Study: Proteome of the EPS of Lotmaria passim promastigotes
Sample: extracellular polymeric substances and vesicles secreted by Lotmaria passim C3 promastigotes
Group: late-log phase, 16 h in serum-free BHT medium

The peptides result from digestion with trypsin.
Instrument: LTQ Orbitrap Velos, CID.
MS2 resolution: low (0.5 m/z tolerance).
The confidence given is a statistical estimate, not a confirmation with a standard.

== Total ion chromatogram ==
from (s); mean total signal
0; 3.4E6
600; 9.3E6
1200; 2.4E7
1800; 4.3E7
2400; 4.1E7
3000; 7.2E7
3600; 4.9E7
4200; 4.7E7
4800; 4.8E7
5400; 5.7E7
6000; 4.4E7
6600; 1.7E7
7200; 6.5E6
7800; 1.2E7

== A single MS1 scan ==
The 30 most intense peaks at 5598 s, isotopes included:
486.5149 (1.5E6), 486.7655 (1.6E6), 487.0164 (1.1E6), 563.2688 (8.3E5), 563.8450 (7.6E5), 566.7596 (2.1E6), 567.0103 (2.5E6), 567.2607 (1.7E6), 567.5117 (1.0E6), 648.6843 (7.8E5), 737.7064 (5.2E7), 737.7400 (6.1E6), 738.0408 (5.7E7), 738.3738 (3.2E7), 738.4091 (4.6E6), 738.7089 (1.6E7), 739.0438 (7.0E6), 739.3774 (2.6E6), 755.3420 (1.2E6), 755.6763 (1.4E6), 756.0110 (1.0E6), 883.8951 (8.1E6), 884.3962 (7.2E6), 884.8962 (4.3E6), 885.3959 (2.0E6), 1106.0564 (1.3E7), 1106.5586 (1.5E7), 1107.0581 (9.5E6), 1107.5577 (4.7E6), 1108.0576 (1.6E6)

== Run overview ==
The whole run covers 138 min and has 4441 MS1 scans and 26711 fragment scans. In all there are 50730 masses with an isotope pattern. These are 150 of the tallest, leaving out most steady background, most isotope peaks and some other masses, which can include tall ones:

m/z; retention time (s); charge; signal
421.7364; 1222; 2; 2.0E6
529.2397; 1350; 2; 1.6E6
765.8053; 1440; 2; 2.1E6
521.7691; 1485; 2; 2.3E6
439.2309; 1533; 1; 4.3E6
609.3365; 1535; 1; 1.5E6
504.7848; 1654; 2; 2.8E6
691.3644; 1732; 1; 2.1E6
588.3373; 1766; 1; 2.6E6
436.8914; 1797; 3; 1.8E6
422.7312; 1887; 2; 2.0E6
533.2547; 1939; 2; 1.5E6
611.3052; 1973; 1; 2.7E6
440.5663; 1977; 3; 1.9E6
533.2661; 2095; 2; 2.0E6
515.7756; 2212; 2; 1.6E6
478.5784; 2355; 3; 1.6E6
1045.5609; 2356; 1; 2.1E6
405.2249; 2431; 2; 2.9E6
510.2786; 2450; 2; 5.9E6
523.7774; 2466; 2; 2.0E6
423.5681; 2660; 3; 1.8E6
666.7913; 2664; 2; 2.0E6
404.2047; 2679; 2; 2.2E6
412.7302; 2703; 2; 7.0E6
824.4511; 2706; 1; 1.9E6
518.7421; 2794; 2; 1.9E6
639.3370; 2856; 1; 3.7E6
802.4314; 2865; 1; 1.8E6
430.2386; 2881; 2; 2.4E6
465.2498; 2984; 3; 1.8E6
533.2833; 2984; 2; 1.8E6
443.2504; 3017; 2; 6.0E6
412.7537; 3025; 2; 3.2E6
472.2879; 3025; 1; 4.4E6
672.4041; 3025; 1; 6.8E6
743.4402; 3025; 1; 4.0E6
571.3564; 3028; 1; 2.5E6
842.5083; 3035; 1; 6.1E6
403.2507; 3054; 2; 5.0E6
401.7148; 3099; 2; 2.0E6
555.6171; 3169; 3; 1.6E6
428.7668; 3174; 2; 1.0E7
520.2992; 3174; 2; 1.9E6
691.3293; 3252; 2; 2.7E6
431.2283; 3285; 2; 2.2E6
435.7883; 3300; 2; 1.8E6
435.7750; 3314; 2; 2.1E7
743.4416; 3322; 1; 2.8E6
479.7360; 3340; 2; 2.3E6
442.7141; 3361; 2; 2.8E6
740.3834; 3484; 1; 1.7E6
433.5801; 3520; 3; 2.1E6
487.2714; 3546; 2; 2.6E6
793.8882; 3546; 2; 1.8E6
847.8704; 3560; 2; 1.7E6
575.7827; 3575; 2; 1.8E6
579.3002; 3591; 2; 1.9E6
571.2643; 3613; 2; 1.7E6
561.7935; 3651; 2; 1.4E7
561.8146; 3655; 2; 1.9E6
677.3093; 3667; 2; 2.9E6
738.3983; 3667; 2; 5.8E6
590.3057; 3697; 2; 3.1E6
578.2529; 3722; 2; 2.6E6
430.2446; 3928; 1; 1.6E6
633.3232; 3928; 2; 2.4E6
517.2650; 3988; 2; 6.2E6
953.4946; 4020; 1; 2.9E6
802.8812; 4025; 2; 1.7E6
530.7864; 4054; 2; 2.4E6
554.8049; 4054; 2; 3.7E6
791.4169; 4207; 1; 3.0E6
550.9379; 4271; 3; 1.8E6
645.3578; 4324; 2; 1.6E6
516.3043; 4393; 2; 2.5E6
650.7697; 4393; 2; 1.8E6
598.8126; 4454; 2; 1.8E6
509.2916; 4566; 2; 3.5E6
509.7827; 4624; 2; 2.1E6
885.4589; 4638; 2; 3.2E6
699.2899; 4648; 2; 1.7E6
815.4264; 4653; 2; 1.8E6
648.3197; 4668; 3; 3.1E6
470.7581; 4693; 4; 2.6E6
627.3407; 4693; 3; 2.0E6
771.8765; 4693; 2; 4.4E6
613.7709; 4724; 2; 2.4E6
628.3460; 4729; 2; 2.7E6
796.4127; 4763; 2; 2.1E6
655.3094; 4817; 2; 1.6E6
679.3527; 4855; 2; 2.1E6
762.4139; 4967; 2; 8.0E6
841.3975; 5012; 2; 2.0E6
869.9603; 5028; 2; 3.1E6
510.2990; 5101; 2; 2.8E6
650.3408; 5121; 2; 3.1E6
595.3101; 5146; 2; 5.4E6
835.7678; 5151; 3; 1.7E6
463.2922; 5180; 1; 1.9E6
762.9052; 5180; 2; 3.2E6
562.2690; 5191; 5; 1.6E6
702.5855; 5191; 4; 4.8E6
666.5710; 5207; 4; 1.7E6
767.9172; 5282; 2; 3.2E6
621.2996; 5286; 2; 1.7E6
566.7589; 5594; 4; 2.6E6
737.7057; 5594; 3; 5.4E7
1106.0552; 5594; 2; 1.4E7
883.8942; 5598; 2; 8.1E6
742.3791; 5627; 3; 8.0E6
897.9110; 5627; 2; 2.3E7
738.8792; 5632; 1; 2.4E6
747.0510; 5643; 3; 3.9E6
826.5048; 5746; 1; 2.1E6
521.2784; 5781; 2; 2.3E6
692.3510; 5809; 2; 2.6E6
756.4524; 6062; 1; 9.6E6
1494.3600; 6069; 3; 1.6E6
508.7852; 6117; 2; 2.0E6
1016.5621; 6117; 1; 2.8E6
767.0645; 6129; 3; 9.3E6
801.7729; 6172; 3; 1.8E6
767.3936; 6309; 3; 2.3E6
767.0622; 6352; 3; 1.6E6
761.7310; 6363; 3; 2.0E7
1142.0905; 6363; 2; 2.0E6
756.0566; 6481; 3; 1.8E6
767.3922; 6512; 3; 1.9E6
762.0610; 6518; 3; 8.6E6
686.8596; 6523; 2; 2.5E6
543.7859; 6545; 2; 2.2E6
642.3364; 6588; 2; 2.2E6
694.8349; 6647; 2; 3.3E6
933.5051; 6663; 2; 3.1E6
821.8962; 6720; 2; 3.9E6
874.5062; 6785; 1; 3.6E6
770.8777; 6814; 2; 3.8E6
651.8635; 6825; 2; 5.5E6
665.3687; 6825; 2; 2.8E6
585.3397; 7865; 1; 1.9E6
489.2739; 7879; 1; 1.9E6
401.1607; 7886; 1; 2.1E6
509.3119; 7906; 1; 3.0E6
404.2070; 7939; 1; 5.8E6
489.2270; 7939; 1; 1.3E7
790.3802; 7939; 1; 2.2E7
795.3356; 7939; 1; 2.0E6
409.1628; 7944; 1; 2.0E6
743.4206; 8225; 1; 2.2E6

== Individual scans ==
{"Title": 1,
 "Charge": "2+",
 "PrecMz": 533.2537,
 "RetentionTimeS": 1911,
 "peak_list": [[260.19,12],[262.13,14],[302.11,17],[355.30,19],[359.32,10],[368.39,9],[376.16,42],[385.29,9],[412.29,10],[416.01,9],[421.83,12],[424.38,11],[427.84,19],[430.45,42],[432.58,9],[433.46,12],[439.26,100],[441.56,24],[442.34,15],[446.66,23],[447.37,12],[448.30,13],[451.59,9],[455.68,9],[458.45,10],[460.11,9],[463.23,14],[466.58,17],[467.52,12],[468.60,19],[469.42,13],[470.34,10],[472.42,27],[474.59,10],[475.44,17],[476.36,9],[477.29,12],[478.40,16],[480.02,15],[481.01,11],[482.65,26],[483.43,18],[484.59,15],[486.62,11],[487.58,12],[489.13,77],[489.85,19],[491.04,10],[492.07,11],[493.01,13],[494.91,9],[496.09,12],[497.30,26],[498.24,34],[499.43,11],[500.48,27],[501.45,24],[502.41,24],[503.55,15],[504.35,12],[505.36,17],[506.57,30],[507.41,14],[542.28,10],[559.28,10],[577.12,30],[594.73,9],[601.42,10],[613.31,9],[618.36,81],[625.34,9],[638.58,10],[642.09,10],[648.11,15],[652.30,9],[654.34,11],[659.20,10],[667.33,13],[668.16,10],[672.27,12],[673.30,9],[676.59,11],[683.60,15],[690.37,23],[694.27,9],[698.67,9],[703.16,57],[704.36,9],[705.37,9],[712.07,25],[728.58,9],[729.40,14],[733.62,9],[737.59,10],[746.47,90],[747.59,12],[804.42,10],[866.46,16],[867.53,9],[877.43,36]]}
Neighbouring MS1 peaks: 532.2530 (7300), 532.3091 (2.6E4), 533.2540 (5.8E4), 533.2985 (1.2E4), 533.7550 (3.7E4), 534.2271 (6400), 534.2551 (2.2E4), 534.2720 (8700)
Peptide call: STMQELNSR, probability 99%
Fragment ions: 439.26 [y7++], 746.47 [y6], 618.36 [y5], 489.13 [y4], 376.16 [y3], 877.43 [y7], 690.37 [b6], 302.11 [b3-H2O], 262.13 [y2], 448.30 [b4], 672.27 [b6-H2O], 747.59 [y6 M+1], 804.42 [b7], 559.28 [b5-H2O]

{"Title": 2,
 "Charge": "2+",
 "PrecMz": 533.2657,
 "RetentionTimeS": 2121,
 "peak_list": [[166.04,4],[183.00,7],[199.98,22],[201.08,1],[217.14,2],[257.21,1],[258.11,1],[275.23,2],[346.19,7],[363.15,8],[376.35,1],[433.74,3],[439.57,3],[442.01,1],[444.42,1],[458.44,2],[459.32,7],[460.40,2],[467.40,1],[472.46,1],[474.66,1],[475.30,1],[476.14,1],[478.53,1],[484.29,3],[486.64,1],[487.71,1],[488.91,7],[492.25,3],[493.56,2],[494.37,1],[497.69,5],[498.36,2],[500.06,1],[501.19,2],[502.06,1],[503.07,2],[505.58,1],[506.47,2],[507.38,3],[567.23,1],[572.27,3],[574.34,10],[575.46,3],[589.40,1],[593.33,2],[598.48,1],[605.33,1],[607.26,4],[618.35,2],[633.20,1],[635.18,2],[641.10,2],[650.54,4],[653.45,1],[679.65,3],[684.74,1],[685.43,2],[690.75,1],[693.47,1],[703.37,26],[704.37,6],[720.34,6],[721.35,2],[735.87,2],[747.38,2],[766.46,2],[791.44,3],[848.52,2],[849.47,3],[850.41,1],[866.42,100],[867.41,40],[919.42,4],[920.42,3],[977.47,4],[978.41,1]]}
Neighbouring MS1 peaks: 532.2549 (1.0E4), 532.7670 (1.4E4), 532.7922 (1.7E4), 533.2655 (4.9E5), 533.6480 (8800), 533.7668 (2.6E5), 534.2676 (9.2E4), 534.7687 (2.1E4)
Peptide call: AQYEDIAQK, probability 99%
Fragment ions: 866.42 [y7], 867.41 [y7 M+1], 703.37 [y6], 199.98 [b2], 574.34 [y5], 363.15 [b3], 459.32 [y4], 183.00 [b2-NH3], 720.34 [b6], 704.37 [y6 M+1], 497.69 [y8++], 919.42 [b8], 607.26 [b5], 977.47 [y8-NH3], 433.74 [y7++], 791.44 [b7], 492.25 [b4], 920.42 [b8 M+1], 575.46 [y5 M+1], 849.47 [y7-NH3], 685.43 [y6-H2O], 460.40 [y4 M+1], 721.35 [b6 M+1], 978.41 [y8-NH3 M+1], 850.41 [y7-NH3 M+1]

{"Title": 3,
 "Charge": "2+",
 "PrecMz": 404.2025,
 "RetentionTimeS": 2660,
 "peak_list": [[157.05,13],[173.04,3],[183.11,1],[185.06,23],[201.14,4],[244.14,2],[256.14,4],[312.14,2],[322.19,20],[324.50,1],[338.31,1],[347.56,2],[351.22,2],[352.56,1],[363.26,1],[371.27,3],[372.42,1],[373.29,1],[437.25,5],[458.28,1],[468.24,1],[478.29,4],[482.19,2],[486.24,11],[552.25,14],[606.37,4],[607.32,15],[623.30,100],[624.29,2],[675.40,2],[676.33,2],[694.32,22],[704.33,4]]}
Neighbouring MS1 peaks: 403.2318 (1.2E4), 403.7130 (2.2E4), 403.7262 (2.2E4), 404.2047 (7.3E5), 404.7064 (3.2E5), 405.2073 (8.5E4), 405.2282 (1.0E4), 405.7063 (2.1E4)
Peptide call: LAADDFR, probability 99%
Fragment ions: 623.30 [y5], 185.06 [b2], 694.32 [y6], 322.19 [y2], 552.25 [y4], 157.05 [a2 or y1-H2O], 486.24 [b5], 437.25 [y3], 256.14 [b3], 606.37 [y5-NH3], 371.27 [b4], 624.29 [y5 M+1], 312.14 [y5++], 468.24 [b5-H2O], 372.42 [b4 M+1]

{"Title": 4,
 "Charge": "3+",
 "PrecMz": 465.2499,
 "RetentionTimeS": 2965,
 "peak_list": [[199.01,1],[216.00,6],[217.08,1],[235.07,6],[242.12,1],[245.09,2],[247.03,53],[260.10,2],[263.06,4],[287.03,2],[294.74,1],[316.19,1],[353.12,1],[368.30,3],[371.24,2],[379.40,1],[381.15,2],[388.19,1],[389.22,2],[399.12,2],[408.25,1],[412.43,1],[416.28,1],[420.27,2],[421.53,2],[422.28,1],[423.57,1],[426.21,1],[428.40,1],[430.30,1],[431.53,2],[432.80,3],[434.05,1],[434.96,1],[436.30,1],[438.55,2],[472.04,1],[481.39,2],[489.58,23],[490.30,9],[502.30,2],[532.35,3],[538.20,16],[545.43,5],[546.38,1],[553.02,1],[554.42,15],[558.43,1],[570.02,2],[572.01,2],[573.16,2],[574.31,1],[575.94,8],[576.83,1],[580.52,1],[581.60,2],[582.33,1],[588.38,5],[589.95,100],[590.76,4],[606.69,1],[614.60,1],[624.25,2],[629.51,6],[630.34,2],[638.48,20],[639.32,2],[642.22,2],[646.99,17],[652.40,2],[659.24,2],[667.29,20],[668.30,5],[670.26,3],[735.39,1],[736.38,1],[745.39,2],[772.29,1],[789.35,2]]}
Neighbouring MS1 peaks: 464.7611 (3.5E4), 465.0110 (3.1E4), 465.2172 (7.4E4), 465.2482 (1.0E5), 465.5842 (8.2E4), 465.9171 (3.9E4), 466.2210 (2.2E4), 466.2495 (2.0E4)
Peptide call: TNAENEFVTIKK, probability 99%
Fragment ions: 589.95 [y10++], 489.58 [y8++ or y4], 646.99 [y11++], 554.42 [y9++], 216.00 [b2], 588.38 [y5], 432.80 [y7++], 368.30 [y6++], 642.22 [b6-NH3], 371.24 [y3-NH3], 399.12 [b4-NH3]

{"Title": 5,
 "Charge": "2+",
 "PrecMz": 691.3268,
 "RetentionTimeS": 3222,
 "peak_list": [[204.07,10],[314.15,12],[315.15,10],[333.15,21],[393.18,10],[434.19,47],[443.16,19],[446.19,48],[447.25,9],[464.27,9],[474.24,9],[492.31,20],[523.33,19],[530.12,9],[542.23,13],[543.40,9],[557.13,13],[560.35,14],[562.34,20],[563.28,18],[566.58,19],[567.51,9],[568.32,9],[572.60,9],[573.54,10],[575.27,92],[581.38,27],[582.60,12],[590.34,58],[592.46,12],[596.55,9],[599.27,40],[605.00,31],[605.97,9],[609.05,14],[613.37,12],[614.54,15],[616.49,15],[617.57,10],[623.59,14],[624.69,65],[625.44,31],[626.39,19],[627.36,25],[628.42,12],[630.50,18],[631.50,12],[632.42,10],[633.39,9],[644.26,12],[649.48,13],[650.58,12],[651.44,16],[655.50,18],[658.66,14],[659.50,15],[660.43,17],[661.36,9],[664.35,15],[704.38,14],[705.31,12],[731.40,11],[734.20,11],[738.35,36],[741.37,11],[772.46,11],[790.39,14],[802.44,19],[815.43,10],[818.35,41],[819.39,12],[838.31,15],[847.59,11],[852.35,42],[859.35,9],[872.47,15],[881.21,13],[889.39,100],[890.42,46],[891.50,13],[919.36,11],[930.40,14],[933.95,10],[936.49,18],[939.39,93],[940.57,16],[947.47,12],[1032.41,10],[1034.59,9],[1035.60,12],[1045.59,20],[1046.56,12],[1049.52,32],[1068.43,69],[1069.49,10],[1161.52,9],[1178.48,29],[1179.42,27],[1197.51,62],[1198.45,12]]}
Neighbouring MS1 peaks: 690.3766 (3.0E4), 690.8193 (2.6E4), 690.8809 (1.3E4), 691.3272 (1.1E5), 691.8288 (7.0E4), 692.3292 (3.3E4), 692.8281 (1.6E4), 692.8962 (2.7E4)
Peptide call: ALEESNYELEGK, probability 99%
Fragment ions: 939.39 [y8], 575.27 [y5], 1068.43 [y9], 1197.51 [y10], 446.19 [y4], 852.35 [y7], 599.27 [y10++], 738.35 [y6], 1049.52 [b9], 1178.48 [b10], 333.15 [y3], 443.16 [b4], 940.57 [y8 M+1], 644.26 [b6], 314.15 [b3], 1198.45 [y10 M+1], 919.36 [b8-NH3], 1032.41 [b9-NH3], 1069.49 [y9 M+1], 204.07 [y2], 447.25 [y4 M+1], 530.12 [b5]

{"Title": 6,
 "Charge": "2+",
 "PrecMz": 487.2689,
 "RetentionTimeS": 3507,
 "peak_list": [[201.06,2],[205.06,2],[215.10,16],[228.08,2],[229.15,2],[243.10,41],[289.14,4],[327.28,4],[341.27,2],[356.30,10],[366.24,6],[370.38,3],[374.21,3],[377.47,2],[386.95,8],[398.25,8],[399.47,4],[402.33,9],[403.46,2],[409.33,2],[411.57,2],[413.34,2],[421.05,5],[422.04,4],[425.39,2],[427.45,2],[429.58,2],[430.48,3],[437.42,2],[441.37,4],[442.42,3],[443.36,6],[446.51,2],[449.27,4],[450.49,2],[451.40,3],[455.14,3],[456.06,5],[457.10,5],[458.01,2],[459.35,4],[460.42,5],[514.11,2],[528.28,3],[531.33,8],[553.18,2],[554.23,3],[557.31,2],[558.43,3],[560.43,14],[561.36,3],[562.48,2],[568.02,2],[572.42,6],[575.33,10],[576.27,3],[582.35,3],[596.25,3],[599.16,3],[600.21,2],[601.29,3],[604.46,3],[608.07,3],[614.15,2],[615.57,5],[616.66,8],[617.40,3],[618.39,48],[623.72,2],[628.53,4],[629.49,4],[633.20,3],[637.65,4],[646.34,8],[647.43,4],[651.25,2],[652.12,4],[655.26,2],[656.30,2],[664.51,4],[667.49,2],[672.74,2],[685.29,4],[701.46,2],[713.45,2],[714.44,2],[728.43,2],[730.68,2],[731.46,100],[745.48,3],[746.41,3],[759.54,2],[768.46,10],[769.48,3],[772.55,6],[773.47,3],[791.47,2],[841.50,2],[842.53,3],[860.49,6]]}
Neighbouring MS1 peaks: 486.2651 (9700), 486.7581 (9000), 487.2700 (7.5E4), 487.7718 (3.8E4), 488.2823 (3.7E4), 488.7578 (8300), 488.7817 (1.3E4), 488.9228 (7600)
Peptide call: IEISELNR, probability 99%
Fragment ions: 731.46 [y6], 618.39 [y5], 243.10 [b2], 215.10 [a2], 356.30 [b3], 402.33 [y3], 531.33 [y4], 572.42 [b5], 443.36 [b4], 860.49 [y7], 289.14 [y2], 842.53 [y7-H2O], 714.44 [y6-NH3], 713.45 [y6-H2O], 403.46 [y3 M+1]

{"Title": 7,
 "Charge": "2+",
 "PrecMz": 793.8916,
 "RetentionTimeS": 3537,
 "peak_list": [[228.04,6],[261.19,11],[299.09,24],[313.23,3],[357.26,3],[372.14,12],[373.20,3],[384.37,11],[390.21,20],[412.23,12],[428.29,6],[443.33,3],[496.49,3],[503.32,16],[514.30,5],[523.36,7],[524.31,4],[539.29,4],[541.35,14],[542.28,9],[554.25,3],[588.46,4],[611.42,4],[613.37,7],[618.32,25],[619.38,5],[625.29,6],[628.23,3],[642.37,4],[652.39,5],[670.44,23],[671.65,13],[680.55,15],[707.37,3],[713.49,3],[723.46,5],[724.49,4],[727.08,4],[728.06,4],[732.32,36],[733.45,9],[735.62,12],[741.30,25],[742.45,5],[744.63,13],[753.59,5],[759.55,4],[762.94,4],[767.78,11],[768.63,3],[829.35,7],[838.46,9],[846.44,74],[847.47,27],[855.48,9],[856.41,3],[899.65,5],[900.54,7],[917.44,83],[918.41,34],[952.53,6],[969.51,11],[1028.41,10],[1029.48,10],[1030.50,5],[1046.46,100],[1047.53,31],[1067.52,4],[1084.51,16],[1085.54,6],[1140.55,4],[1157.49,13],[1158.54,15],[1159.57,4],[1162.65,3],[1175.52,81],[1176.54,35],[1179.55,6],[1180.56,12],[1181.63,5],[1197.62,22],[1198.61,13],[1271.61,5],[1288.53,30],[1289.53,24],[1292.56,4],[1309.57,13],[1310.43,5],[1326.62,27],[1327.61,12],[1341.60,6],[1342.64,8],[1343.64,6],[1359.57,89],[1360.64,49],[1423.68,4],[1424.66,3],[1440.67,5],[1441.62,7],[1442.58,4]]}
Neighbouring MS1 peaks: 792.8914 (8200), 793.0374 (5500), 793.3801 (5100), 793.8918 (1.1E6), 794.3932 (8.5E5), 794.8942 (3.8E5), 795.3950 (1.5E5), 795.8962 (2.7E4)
Peptide call: VQALEEANNDLENK, probability 99%
Fragment ions: 1046.46 [y9], 1359.57 [y12], 917.44 [y8], 1175.52 [y10], 846.44 [y7], 1360.64 [y12 M+1], 732.32 [y6], 1176.54 [y10 M+1], 918.41 [y8 M+1], 1047.53 [y9 M+1], 1288.53 [y11], 1326.62 [b12], 847.47 [y7 M+1], 741.30 [b7], 618.32 [y5], 299.09 [b3], 1289.53 [y11 M+1], 670.44 [b6], 1197.62 [b11], 390.21 [y3], 1084.51 [b10], 503.32 [y4], 1158.54 [y10-NH3], 680.55 [y12++], 541.35 [b5], 1157.49 [y10-H2O], 744.63 [y13++], 1309.57 [b12-NH3], 1198.61 [b11 M+1], 372.14 [y3-H2O], 412.23 [b4], 1180.56 [b11-NH3], 1327.61 [b12 M+1], 261.19 [y2], 969.51 [b9], 1029.48 [y9-NH3], 1028.41 [y9-H2O], 855.48 [b8], 838.46 [b8-NH3], 733.45 [y6 M+1], 1342.64 [y12-NH3], 829.35 [y7-NH3], 523.36 [b5-H2O], 1085.54 [b10 M+1], 952.53 [b9-NH3], 1179.55 [b11-H2O], 1341.60 [y12-H2O], 1343.64 [y12-NH3 M+1], 228.04 [b2], 1440.67 [b13], 619.38 [y5 M+1], 742.45 [b7 M+1], 1310.43 [b12-NH3 M+1], 723.46 [b7-H2O], 1271.61 [y11-NH3], 652.39 [b6-H2O], 1181.63 [b11-NH3 M+1], 1030.50 [y9-NH3 M+1], 642.37 [a6], 1159.57 [y10-NH3 M+1], 1423.68 [b13-NH3], 1067.52 [b10-NH3], 588.46 [y10++], 856.41 [b8 M+1], 1424.66 [b13-NH3 M+1]

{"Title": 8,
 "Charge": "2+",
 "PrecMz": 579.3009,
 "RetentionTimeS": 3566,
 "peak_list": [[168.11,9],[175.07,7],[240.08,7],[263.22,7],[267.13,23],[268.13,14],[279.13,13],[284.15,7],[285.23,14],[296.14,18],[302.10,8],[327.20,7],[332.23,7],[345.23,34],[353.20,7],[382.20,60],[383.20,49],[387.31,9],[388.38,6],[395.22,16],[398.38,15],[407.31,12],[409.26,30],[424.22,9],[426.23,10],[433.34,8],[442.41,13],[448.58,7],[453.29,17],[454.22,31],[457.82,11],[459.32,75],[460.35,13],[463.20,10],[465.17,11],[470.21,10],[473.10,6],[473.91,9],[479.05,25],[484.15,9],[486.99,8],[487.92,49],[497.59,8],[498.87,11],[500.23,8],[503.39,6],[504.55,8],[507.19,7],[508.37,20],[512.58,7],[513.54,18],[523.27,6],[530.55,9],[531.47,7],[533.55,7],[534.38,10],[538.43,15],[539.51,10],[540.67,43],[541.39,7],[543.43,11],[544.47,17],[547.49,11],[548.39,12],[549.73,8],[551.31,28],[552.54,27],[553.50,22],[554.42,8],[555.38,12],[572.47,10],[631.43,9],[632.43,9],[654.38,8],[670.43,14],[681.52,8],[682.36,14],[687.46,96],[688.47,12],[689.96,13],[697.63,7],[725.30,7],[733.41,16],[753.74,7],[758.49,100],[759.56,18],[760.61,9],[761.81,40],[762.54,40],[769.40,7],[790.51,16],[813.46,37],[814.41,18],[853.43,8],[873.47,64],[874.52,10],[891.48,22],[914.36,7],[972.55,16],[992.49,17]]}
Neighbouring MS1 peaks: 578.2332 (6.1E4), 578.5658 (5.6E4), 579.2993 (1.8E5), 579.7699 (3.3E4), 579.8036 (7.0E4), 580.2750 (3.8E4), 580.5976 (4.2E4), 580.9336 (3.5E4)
Peptide call: QGVDADINGLR, probability 99%
Fragment ions: 758.49 [y7], 687.46 [y6], 459.32 [y4], 873.47 [y8], 382.20 [b4-H2O], 813.46 [b8], 345.23 [y3], 454.22 [b5-NH3], 267.13 [b3-H2O], 814.41 [b8 M+1], 759.56 [y7 M+1], 453.29 [b5-H2O], 972.55 [y9], 682.36 [b7-NH3], 285.23 [b3], 670.43 [y6-NH3], 460.35 [y4 M+1], 555.38 [y5-NH3], 688.47 [y6 M+1], 572.47 [y5], 874.52 [y8 M+1], 168.11 [b2-H2O], 853.43 [b9-NH3], 486.99 [y9++], 175.07 [y1], 327.20 [y3-H2O]

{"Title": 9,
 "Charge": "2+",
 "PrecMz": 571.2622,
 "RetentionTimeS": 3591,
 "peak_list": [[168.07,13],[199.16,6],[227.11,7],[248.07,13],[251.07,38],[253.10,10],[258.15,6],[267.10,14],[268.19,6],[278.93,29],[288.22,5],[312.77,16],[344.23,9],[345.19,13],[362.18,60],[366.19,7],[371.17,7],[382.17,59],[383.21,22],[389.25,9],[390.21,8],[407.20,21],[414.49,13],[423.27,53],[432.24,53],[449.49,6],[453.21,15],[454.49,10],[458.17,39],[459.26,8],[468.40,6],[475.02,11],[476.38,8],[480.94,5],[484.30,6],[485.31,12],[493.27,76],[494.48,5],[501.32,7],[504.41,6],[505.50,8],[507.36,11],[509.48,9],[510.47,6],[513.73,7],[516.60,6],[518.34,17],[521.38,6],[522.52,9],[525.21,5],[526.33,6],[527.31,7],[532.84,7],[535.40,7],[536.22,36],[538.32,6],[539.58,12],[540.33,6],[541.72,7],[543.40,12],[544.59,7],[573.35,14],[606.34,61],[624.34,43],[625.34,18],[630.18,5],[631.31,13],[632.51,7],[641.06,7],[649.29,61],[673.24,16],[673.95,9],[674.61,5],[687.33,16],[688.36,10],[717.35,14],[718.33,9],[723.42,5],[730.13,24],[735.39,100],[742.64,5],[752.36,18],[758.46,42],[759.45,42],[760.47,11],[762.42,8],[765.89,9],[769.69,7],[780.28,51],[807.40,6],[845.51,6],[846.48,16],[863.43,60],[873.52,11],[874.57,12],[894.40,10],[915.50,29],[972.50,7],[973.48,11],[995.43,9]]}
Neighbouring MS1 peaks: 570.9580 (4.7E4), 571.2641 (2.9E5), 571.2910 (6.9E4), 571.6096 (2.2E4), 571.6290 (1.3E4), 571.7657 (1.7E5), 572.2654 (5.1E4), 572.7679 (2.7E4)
Peptide call: DYQELMNTK, probability 99%
Fragment ions: 735.39 [y6], 493.27 [y4], 649.29 [b5], 606.34 [y5], 863.43 [y7], 362.18 [y3], 432.24 [y7++], 780.28 [b6], 251.07 [a2], 536.22 [b4], 407.20 [b3], 752.36 [a6], 717.35 [y6-H2O], 631.31 [b5-H2O], 345.19 [y3-NH3], 248.07 [y2], 894.40 [b7], 344.23 [y3-H2O], 389.25 [b3-H2O], 995.43 [b8], 762.42 [b6-H2O], 632.51 [b5-H2O M+1], 513.73 [y8++], 845.51 [y7-H2O]

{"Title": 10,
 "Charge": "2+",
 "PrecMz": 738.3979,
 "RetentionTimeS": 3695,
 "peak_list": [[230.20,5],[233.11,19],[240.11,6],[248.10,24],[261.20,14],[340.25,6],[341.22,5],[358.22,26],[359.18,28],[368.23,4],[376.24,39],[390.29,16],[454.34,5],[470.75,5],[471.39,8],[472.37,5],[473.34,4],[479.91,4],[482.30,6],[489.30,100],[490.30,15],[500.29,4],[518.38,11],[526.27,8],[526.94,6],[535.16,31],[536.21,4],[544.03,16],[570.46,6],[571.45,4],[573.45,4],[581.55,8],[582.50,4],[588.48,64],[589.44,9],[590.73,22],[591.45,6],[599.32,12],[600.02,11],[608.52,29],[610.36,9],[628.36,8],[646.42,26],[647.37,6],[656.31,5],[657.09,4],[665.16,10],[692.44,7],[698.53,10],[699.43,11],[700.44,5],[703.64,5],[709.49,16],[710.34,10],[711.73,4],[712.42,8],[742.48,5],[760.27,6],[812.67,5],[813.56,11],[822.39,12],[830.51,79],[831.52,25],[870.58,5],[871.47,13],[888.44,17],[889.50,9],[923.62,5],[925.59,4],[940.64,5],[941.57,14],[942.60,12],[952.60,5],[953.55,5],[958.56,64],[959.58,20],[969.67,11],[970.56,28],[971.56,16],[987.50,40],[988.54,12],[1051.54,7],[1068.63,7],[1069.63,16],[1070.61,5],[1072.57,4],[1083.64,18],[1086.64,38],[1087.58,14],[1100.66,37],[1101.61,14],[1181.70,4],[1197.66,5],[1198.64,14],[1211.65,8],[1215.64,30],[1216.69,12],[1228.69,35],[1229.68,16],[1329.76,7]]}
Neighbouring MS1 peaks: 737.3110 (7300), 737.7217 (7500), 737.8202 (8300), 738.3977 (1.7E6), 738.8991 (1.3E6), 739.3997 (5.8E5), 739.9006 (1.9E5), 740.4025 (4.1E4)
Peptide call: FLEQQNQVLQTK, probability 99%
Fragment ions: 489.30 [y4], 830.51 [y7], 588.48 [y5], 958.56 [y8], 987.50 [b8], 376.24 [y3], 1086.64 [y9], 1100.66 [b9], 1228.69 [b10], 1215.64 [y10], 608.52 [y10++], 970.56 [b8-NH3], 359.18 [y3-NH3], 646.42 [b5], 358.22 [y3-H2O], 831.52 [y7 M+1], 248.10 [y2], 959.58 [y8 M+1], 233.11 [a2], 1083.64 [b9-NH3], 888.44 [b7], 1229.68 [b10 M+1], 390.29 [b3], 971.56 [b8-NH3 M+1], 544.03 [y9++], 1069.63 [y9-NH3], 941.57 [y8-NH3], 1198.64 [y10-NH3], 1101.61 [b9 M+1], 1087.58 [y9 M+1], 261.20 [b2], 871.47 [b7-NH3], 1216.69 [y10 M+1], 988.54 [b8 M+1], 518.38 [b4], 699.43 [y6-NH3], 665.16 [y11++], 889.50 [b7 M+1], 589.44 [y5 M+1], 1211.65 [b10-NH3], 628.36 [b5-H2O], 1329.76 [b11], 1068.63 [y9-H2O], 760.27 [b6], 647.37 [b5 M+1], 570.46 [y5-H2O], 940.64 [y8-H2O], 1070.61 [y9-NH3 M+1], 742.48 [b6-H2O], 1197.66 [y10-H2O], 700.44 [y6-NH3 M+1], 230.20 [y2-H2O], 500.29 [b4-H2O], 1072.57 [a9], 479.91 [y8++]

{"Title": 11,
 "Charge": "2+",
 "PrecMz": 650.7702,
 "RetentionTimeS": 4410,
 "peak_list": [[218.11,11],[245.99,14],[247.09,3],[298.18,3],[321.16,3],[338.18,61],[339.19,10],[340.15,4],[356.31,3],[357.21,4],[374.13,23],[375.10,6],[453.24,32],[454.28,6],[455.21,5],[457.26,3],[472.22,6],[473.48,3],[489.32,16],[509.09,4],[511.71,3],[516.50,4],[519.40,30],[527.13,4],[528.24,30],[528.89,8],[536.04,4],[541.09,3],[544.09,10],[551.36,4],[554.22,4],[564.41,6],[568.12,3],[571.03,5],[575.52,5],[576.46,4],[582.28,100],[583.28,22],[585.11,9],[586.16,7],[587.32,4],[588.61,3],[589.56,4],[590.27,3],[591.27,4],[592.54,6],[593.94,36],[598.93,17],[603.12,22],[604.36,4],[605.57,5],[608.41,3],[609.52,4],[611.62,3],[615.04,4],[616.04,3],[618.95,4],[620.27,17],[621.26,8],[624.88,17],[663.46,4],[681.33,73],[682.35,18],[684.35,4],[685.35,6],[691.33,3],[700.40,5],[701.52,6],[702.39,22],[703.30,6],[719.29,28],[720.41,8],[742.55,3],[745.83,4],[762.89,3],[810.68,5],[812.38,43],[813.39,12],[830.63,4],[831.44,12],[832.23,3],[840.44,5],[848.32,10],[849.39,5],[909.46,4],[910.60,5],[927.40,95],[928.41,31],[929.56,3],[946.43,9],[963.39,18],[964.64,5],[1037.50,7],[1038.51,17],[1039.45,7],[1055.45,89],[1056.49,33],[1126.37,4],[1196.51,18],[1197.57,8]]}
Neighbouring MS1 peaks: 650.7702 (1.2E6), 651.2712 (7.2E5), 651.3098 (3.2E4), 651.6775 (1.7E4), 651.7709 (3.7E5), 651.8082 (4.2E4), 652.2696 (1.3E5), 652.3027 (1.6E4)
Peptide call: NMQDMVEDYR, probability 99%
Fragment ions: 582.28 [y4], 927.40 [y7], 1055.45 [y8], 681.33 [y5], 338.18 [y2], 812.38 [y6], 593.94 [y9++], 1056.49 [y8 M+1], 453.24 [y3], 928.41 [y7 M+1], 528.24 [y8++], 519.40 [y8-H2O++], 719.29 [b6], 374.13 [b3], 603.12 [b5-NH3], 583.28 [y4 M+1], 963.39 [b8], 682.35 [y5 M+1], 620.27 [b5], 1038.51 [y8-NH3], 489.32 [b4], 245.99 [b2], 813.39 [y6 M+1], 218.11 [a2], 848.32 [b7], 946.43 [b8-NH3], 621.26 [b5 M+1], 720.41 [b6 M+1], 1039.45 [y8-NH3 M+1], 1037.50 [y8-H2O], 472.22 [b4-NH3], 454.28 [y3 M+1], 375.10 [b3 M+1], 849.39 [b7 M+1], 909.46 [y7-H2O], 1126.37 [b9], 357.21 [b3-NH3], 321.16 [y2-NH3], 691.33 [a6]

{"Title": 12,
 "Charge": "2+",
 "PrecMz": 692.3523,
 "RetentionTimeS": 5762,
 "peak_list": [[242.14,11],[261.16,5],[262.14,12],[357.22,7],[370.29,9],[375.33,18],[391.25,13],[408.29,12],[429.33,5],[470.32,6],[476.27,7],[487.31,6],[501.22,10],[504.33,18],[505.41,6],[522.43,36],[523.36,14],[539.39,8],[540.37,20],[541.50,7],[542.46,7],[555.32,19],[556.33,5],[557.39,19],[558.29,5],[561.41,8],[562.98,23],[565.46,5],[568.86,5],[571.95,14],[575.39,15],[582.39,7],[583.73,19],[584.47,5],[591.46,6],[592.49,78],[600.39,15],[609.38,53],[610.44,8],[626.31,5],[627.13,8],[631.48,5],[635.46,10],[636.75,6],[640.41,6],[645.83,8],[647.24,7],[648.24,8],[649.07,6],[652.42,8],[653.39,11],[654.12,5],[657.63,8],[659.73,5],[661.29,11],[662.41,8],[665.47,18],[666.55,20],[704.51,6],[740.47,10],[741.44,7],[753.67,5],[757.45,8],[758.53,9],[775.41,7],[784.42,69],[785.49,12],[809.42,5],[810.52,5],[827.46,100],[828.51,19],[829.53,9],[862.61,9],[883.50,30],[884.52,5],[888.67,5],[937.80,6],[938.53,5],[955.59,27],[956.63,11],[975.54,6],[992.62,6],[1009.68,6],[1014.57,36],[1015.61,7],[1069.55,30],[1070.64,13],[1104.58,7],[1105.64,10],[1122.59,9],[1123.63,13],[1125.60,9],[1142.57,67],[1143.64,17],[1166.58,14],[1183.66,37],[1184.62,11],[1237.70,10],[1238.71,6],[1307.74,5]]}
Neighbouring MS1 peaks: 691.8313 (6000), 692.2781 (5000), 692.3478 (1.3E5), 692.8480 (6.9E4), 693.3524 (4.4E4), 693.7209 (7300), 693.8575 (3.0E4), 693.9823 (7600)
Peptide call: SLNNQFASFIDK, probability 99%
Fragment ions: 827.46 [y7], 592.49 [y10++], 609.38 [y5], 1183.66 [y10], 522.43 [y4], 1069.55 [y9], 955.59 [y8], 540.37 [b5-NH3], 828.51 [y7 M+1], 557.39 [b5], 504.33 [y4-H2O], 375.33 [y3], 523.36 [y4 M+1], 1166.58 [y10-NH3], 1070.64 [y9 M+1], 262.14 [y2], 956.63 [y8 M+1], 1184.62 [y10 M+1], 1237.70 [b11], 1105.64 [b10-NH3], 758.53 [b7-NH3], 1122.59 [b10], 862.61 [b8], 757.45 [b7-H2O], 539.39 [b5-H2O], 610.44 [y5 M+1], 1104.58 [b10-H2O], 541.50 [b5-NH3 M+1], 357.22 [y3-H2O], 775.41 [b7], 704.51 [b6], 1238.71 [b11 M+1], 1009.68 [b9], 591.46 [y5-H2O], 992.62 [b9-NH3], 558.29 [b5 M+1], 429.33 [b4], 809.42 [y7-H2O], 938.53 [y8-NH3]

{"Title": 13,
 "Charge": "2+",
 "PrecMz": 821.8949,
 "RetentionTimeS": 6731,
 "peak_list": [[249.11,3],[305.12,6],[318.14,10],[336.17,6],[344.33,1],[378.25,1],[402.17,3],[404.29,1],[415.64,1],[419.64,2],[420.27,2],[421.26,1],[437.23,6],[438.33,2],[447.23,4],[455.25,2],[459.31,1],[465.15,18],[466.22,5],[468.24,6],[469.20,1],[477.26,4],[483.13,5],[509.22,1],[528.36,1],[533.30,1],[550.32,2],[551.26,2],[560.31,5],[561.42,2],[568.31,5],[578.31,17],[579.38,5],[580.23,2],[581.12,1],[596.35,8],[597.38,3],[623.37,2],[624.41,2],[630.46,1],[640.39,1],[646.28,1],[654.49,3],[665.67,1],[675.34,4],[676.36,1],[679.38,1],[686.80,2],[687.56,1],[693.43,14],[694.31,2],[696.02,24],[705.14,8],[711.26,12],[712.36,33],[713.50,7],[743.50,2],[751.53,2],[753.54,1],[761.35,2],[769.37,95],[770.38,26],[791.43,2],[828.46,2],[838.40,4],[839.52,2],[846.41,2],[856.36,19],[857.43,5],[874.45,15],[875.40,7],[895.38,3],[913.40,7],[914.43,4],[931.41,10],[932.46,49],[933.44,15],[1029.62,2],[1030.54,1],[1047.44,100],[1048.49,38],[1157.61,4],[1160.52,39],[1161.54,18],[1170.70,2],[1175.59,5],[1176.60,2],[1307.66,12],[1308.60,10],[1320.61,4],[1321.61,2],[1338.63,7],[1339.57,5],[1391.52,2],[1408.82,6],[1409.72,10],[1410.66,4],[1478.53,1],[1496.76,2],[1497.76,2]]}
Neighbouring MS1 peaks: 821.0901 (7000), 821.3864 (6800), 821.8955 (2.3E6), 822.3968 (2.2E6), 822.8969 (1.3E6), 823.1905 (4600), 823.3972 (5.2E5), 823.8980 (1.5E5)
Peptide call: SFTFIDYGPFYASK, probability 99%
Fragment ions: 1047.44 [y9], 769.37 [y7], 932.46 [y8], 1160.52 [y10], 1048.49 [y9 M+1], 712.36 [y6], 770.38 [y7 M+1], 696.02 [y12-H2O++], 856.36 [b7-H2O], 465.15 [b4-H2O], 1161.54 [y10 M+1], 578.31 [b5-H2O], 874.45 [b7], 933.44 [y8 M+1], 693.43 [b6-H2O], 711.26 [b6], 1307.66 [y11], 931.41 [b8], 318.14 [b3-H2O], 1409.72 [b12], 1308.60 [y11 M+1], 705.14 [y12++], 596.35 [b5], 875.40 [b7 M+1], 713.50 [y6 M+1], 1338.63 [b11], 913.40 [b8-H2O], 468.24 [y4], 336.17 [b3], 1408.82 [y12], 305.12 [y3], 568.31 [a5], 857.43 [b7-H2O M+1], 579.38 [b5-H2O M+1], 1175.59 [b10], 483.13 [b4], 1339.57 [b11 M+1], 1157.61 [b10-H2O], 1410.66 [b12 M+1], 1320.61 [b11-H2O], 654.49 [y11++], 1176.60 [b10 M+1], 1496.76 [b13], 455.25 [a4], 1497.76 [b13 M+1], 469.20 [y4 M+1]

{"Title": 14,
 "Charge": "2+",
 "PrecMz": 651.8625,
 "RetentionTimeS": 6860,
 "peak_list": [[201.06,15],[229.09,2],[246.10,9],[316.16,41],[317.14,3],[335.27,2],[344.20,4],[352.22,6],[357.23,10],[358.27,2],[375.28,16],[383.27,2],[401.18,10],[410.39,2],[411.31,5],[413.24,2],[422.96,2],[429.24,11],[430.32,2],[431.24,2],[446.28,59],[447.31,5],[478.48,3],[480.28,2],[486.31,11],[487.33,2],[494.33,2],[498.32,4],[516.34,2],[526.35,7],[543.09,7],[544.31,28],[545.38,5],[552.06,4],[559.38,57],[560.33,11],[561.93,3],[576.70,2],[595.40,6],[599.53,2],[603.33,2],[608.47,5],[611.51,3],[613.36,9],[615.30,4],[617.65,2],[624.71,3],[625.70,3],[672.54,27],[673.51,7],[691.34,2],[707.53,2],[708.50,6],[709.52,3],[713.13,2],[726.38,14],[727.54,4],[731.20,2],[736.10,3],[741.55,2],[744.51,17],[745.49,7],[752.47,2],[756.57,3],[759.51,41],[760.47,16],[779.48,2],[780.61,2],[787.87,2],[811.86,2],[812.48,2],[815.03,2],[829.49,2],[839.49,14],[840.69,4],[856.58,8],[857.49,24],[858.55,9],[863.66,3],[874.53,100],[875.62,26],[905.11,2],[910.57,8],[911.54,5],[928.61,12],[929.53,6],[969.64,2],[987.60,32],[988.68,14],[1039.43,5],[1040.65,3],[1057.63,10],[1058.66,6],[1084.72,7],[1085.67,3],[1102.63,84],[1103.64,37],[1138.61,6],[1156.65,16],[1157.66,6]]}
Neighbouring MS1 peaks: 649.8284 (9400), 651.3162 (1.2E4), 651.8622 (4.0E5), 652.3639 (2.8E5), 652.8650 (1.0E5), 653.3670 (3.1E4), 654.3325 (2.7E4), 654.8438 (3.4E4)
Peptide call: SLDLDSIIAEVK, probability 99%
Fragment ions: 874.53 [y8], 1102.63 [y10], 446.28 [y4], 559.38 [y5], 759.51 [y7], 316.16 [b3], 1103.64 [y10 M+1], 987.60 [y9], 544.31 [b5], 672.54 [y6], 875.62 [y8 M+1], 857.49 [b8], 744.51 [b7], 760.47 [y7 M+1], 1156.65 [b11], 375.28 [y3], 201.06 [b2], 726.38 [b7-H2O], 839.49 [b8-H2O], 988.68 [y9 M+1], 928.61 [b9], 429.24 [b4], 560.33 [y5 M+1], 1057.63 [b10], 357.23 [y3-H2O], 246.10 [y2], 858.55 [b8 M+1], 613.36 [b6-H2O], 856.58 [y8-H2O], 910.57 [b9-H2O], 745.49 [b7 M+1], 526.35 [b5-H2O], 1084.72 [y10-H2O], 673.51 [y6 M+1], 1157.66 [b11 M+1], 1138.61 [b11-H2O], 1058.66 [b10 M+1], 929.53 [b9 M+1], 911.54 [b9-H2O M+1], 411.31 [b4-H2O], 545.38 [b5 M+1], 447.31 [y4 M+1], 727.54 [b7-H2O M+1], 494.33 [y9++], 516.34 [a5], 603.33 [a6], 430.32 [b4 M+1], 969.64 [y9-H2O]

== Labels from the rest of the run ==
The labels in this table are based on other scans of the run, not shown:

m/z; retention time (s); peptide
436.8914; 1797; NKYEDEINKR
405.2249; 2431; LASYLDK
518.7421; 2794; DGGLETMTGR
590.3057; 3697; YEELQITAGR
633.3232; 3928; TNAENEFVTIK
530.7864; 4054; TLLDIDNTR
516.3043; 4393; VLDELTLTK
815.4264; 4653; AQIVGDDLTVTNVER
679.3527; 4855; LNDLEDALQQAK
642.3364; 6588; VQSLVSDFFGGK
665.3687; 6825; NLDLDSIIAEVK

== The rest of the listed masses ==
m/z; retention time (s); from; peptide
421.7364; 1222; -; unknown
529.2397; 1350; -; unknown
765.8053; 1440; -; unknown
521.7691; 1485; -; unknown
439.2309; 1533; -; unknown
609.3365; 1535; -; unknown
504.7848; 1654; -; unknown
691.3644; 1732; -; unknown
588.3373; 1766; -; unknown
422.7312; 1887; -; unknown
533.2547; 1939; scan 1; STMQELNSR
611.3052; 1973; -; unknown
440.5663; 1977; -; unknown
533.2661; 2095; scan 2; AQYEDIAQK
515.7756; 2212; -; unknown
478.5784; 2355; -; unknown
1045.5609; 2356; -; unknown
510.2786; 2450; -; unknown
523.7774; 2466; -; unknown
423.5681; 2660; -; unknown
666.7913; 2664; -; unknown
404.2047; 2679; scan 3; LAADDFR
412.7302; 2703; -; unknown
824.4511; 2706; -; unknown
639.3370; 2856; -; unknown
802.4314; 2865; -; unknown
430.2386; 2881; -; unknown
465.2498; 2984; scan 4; TNAENEFVTIKK
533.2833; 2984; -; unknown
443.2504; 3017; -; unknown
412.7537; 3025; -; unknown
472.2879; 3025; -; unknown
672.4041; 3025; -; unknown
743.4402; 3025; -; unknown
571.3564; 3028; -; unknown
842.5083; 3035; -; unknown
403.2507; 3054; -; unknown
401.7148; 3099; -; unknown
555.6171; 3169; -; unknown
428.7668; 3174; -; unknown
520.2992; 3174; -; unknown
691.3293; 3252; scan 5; ALEESNYELEGK
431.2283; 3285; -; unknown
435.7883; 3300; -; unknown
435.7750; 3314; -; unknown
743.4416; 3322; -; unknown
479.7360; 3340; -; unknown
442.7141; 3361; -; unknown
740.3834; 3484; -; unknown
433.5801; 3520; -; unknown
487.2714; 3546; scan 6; IEISELNR
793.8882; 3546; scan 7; VQALEEANNDLENK
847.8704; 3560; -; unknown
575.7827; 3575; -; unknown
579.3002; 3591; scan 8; QGVDADINGLR
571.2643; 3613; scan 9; DYQELMNTK
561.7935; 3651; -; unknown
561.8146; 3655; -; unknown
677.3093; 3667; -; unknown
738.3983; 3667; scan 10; FLEQQNQVLQTK
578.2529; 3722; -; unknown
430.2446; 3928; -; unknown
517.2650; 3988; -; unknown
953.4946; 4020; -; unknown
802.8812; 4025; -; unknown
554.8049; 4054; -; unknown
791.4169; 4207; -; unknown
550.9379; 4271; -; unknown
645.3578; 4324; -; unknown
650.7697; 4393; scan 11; NMQDMVEDYR
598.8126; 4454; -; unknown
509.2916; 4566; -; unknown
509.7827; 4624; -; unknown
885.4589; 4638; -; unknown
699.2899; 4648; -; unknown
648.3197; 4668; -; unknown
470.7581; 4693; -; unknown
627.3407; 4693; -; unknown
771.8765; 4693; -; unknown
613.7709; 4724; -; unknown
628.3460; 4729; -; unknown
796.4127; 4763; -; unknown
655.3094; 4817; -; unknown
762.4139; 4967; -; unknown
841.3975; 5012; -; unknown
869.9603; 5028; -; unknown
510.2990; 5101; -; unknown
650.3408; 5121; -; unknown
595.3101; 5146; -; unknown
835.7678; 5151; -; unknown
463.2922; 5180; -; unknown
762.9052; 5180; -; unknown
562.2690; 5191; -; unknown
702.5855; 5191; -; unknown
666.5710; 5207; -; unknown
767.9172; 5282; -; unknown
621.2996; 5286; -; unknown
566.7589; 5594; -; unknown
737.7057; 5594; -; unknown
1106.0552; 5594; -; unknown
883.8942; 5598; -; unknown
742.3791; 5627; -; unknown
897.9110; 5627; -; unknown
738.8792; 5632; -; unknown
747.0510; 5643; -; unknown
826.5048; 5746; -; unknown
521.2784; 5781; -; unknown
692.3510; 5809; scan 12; SLNNQFASFIDK
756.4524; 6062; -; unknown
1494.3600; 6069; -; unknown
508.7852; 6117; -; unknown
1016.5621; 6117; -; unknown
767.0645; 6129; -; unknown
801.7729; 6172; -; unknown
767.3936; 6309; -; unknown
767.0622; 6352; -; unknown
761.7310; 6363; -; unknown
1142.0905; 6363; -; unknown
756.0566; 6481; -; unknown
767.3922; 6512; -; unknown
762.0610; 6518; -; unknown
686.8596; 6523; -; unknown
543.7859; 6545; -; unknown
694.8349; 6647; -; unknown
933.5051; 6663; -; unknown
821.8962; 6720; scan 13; SFTFIDYGPFYASK
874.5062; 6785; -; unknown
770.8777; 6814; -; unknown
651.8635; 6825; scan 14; SLDLDSIIAEVK
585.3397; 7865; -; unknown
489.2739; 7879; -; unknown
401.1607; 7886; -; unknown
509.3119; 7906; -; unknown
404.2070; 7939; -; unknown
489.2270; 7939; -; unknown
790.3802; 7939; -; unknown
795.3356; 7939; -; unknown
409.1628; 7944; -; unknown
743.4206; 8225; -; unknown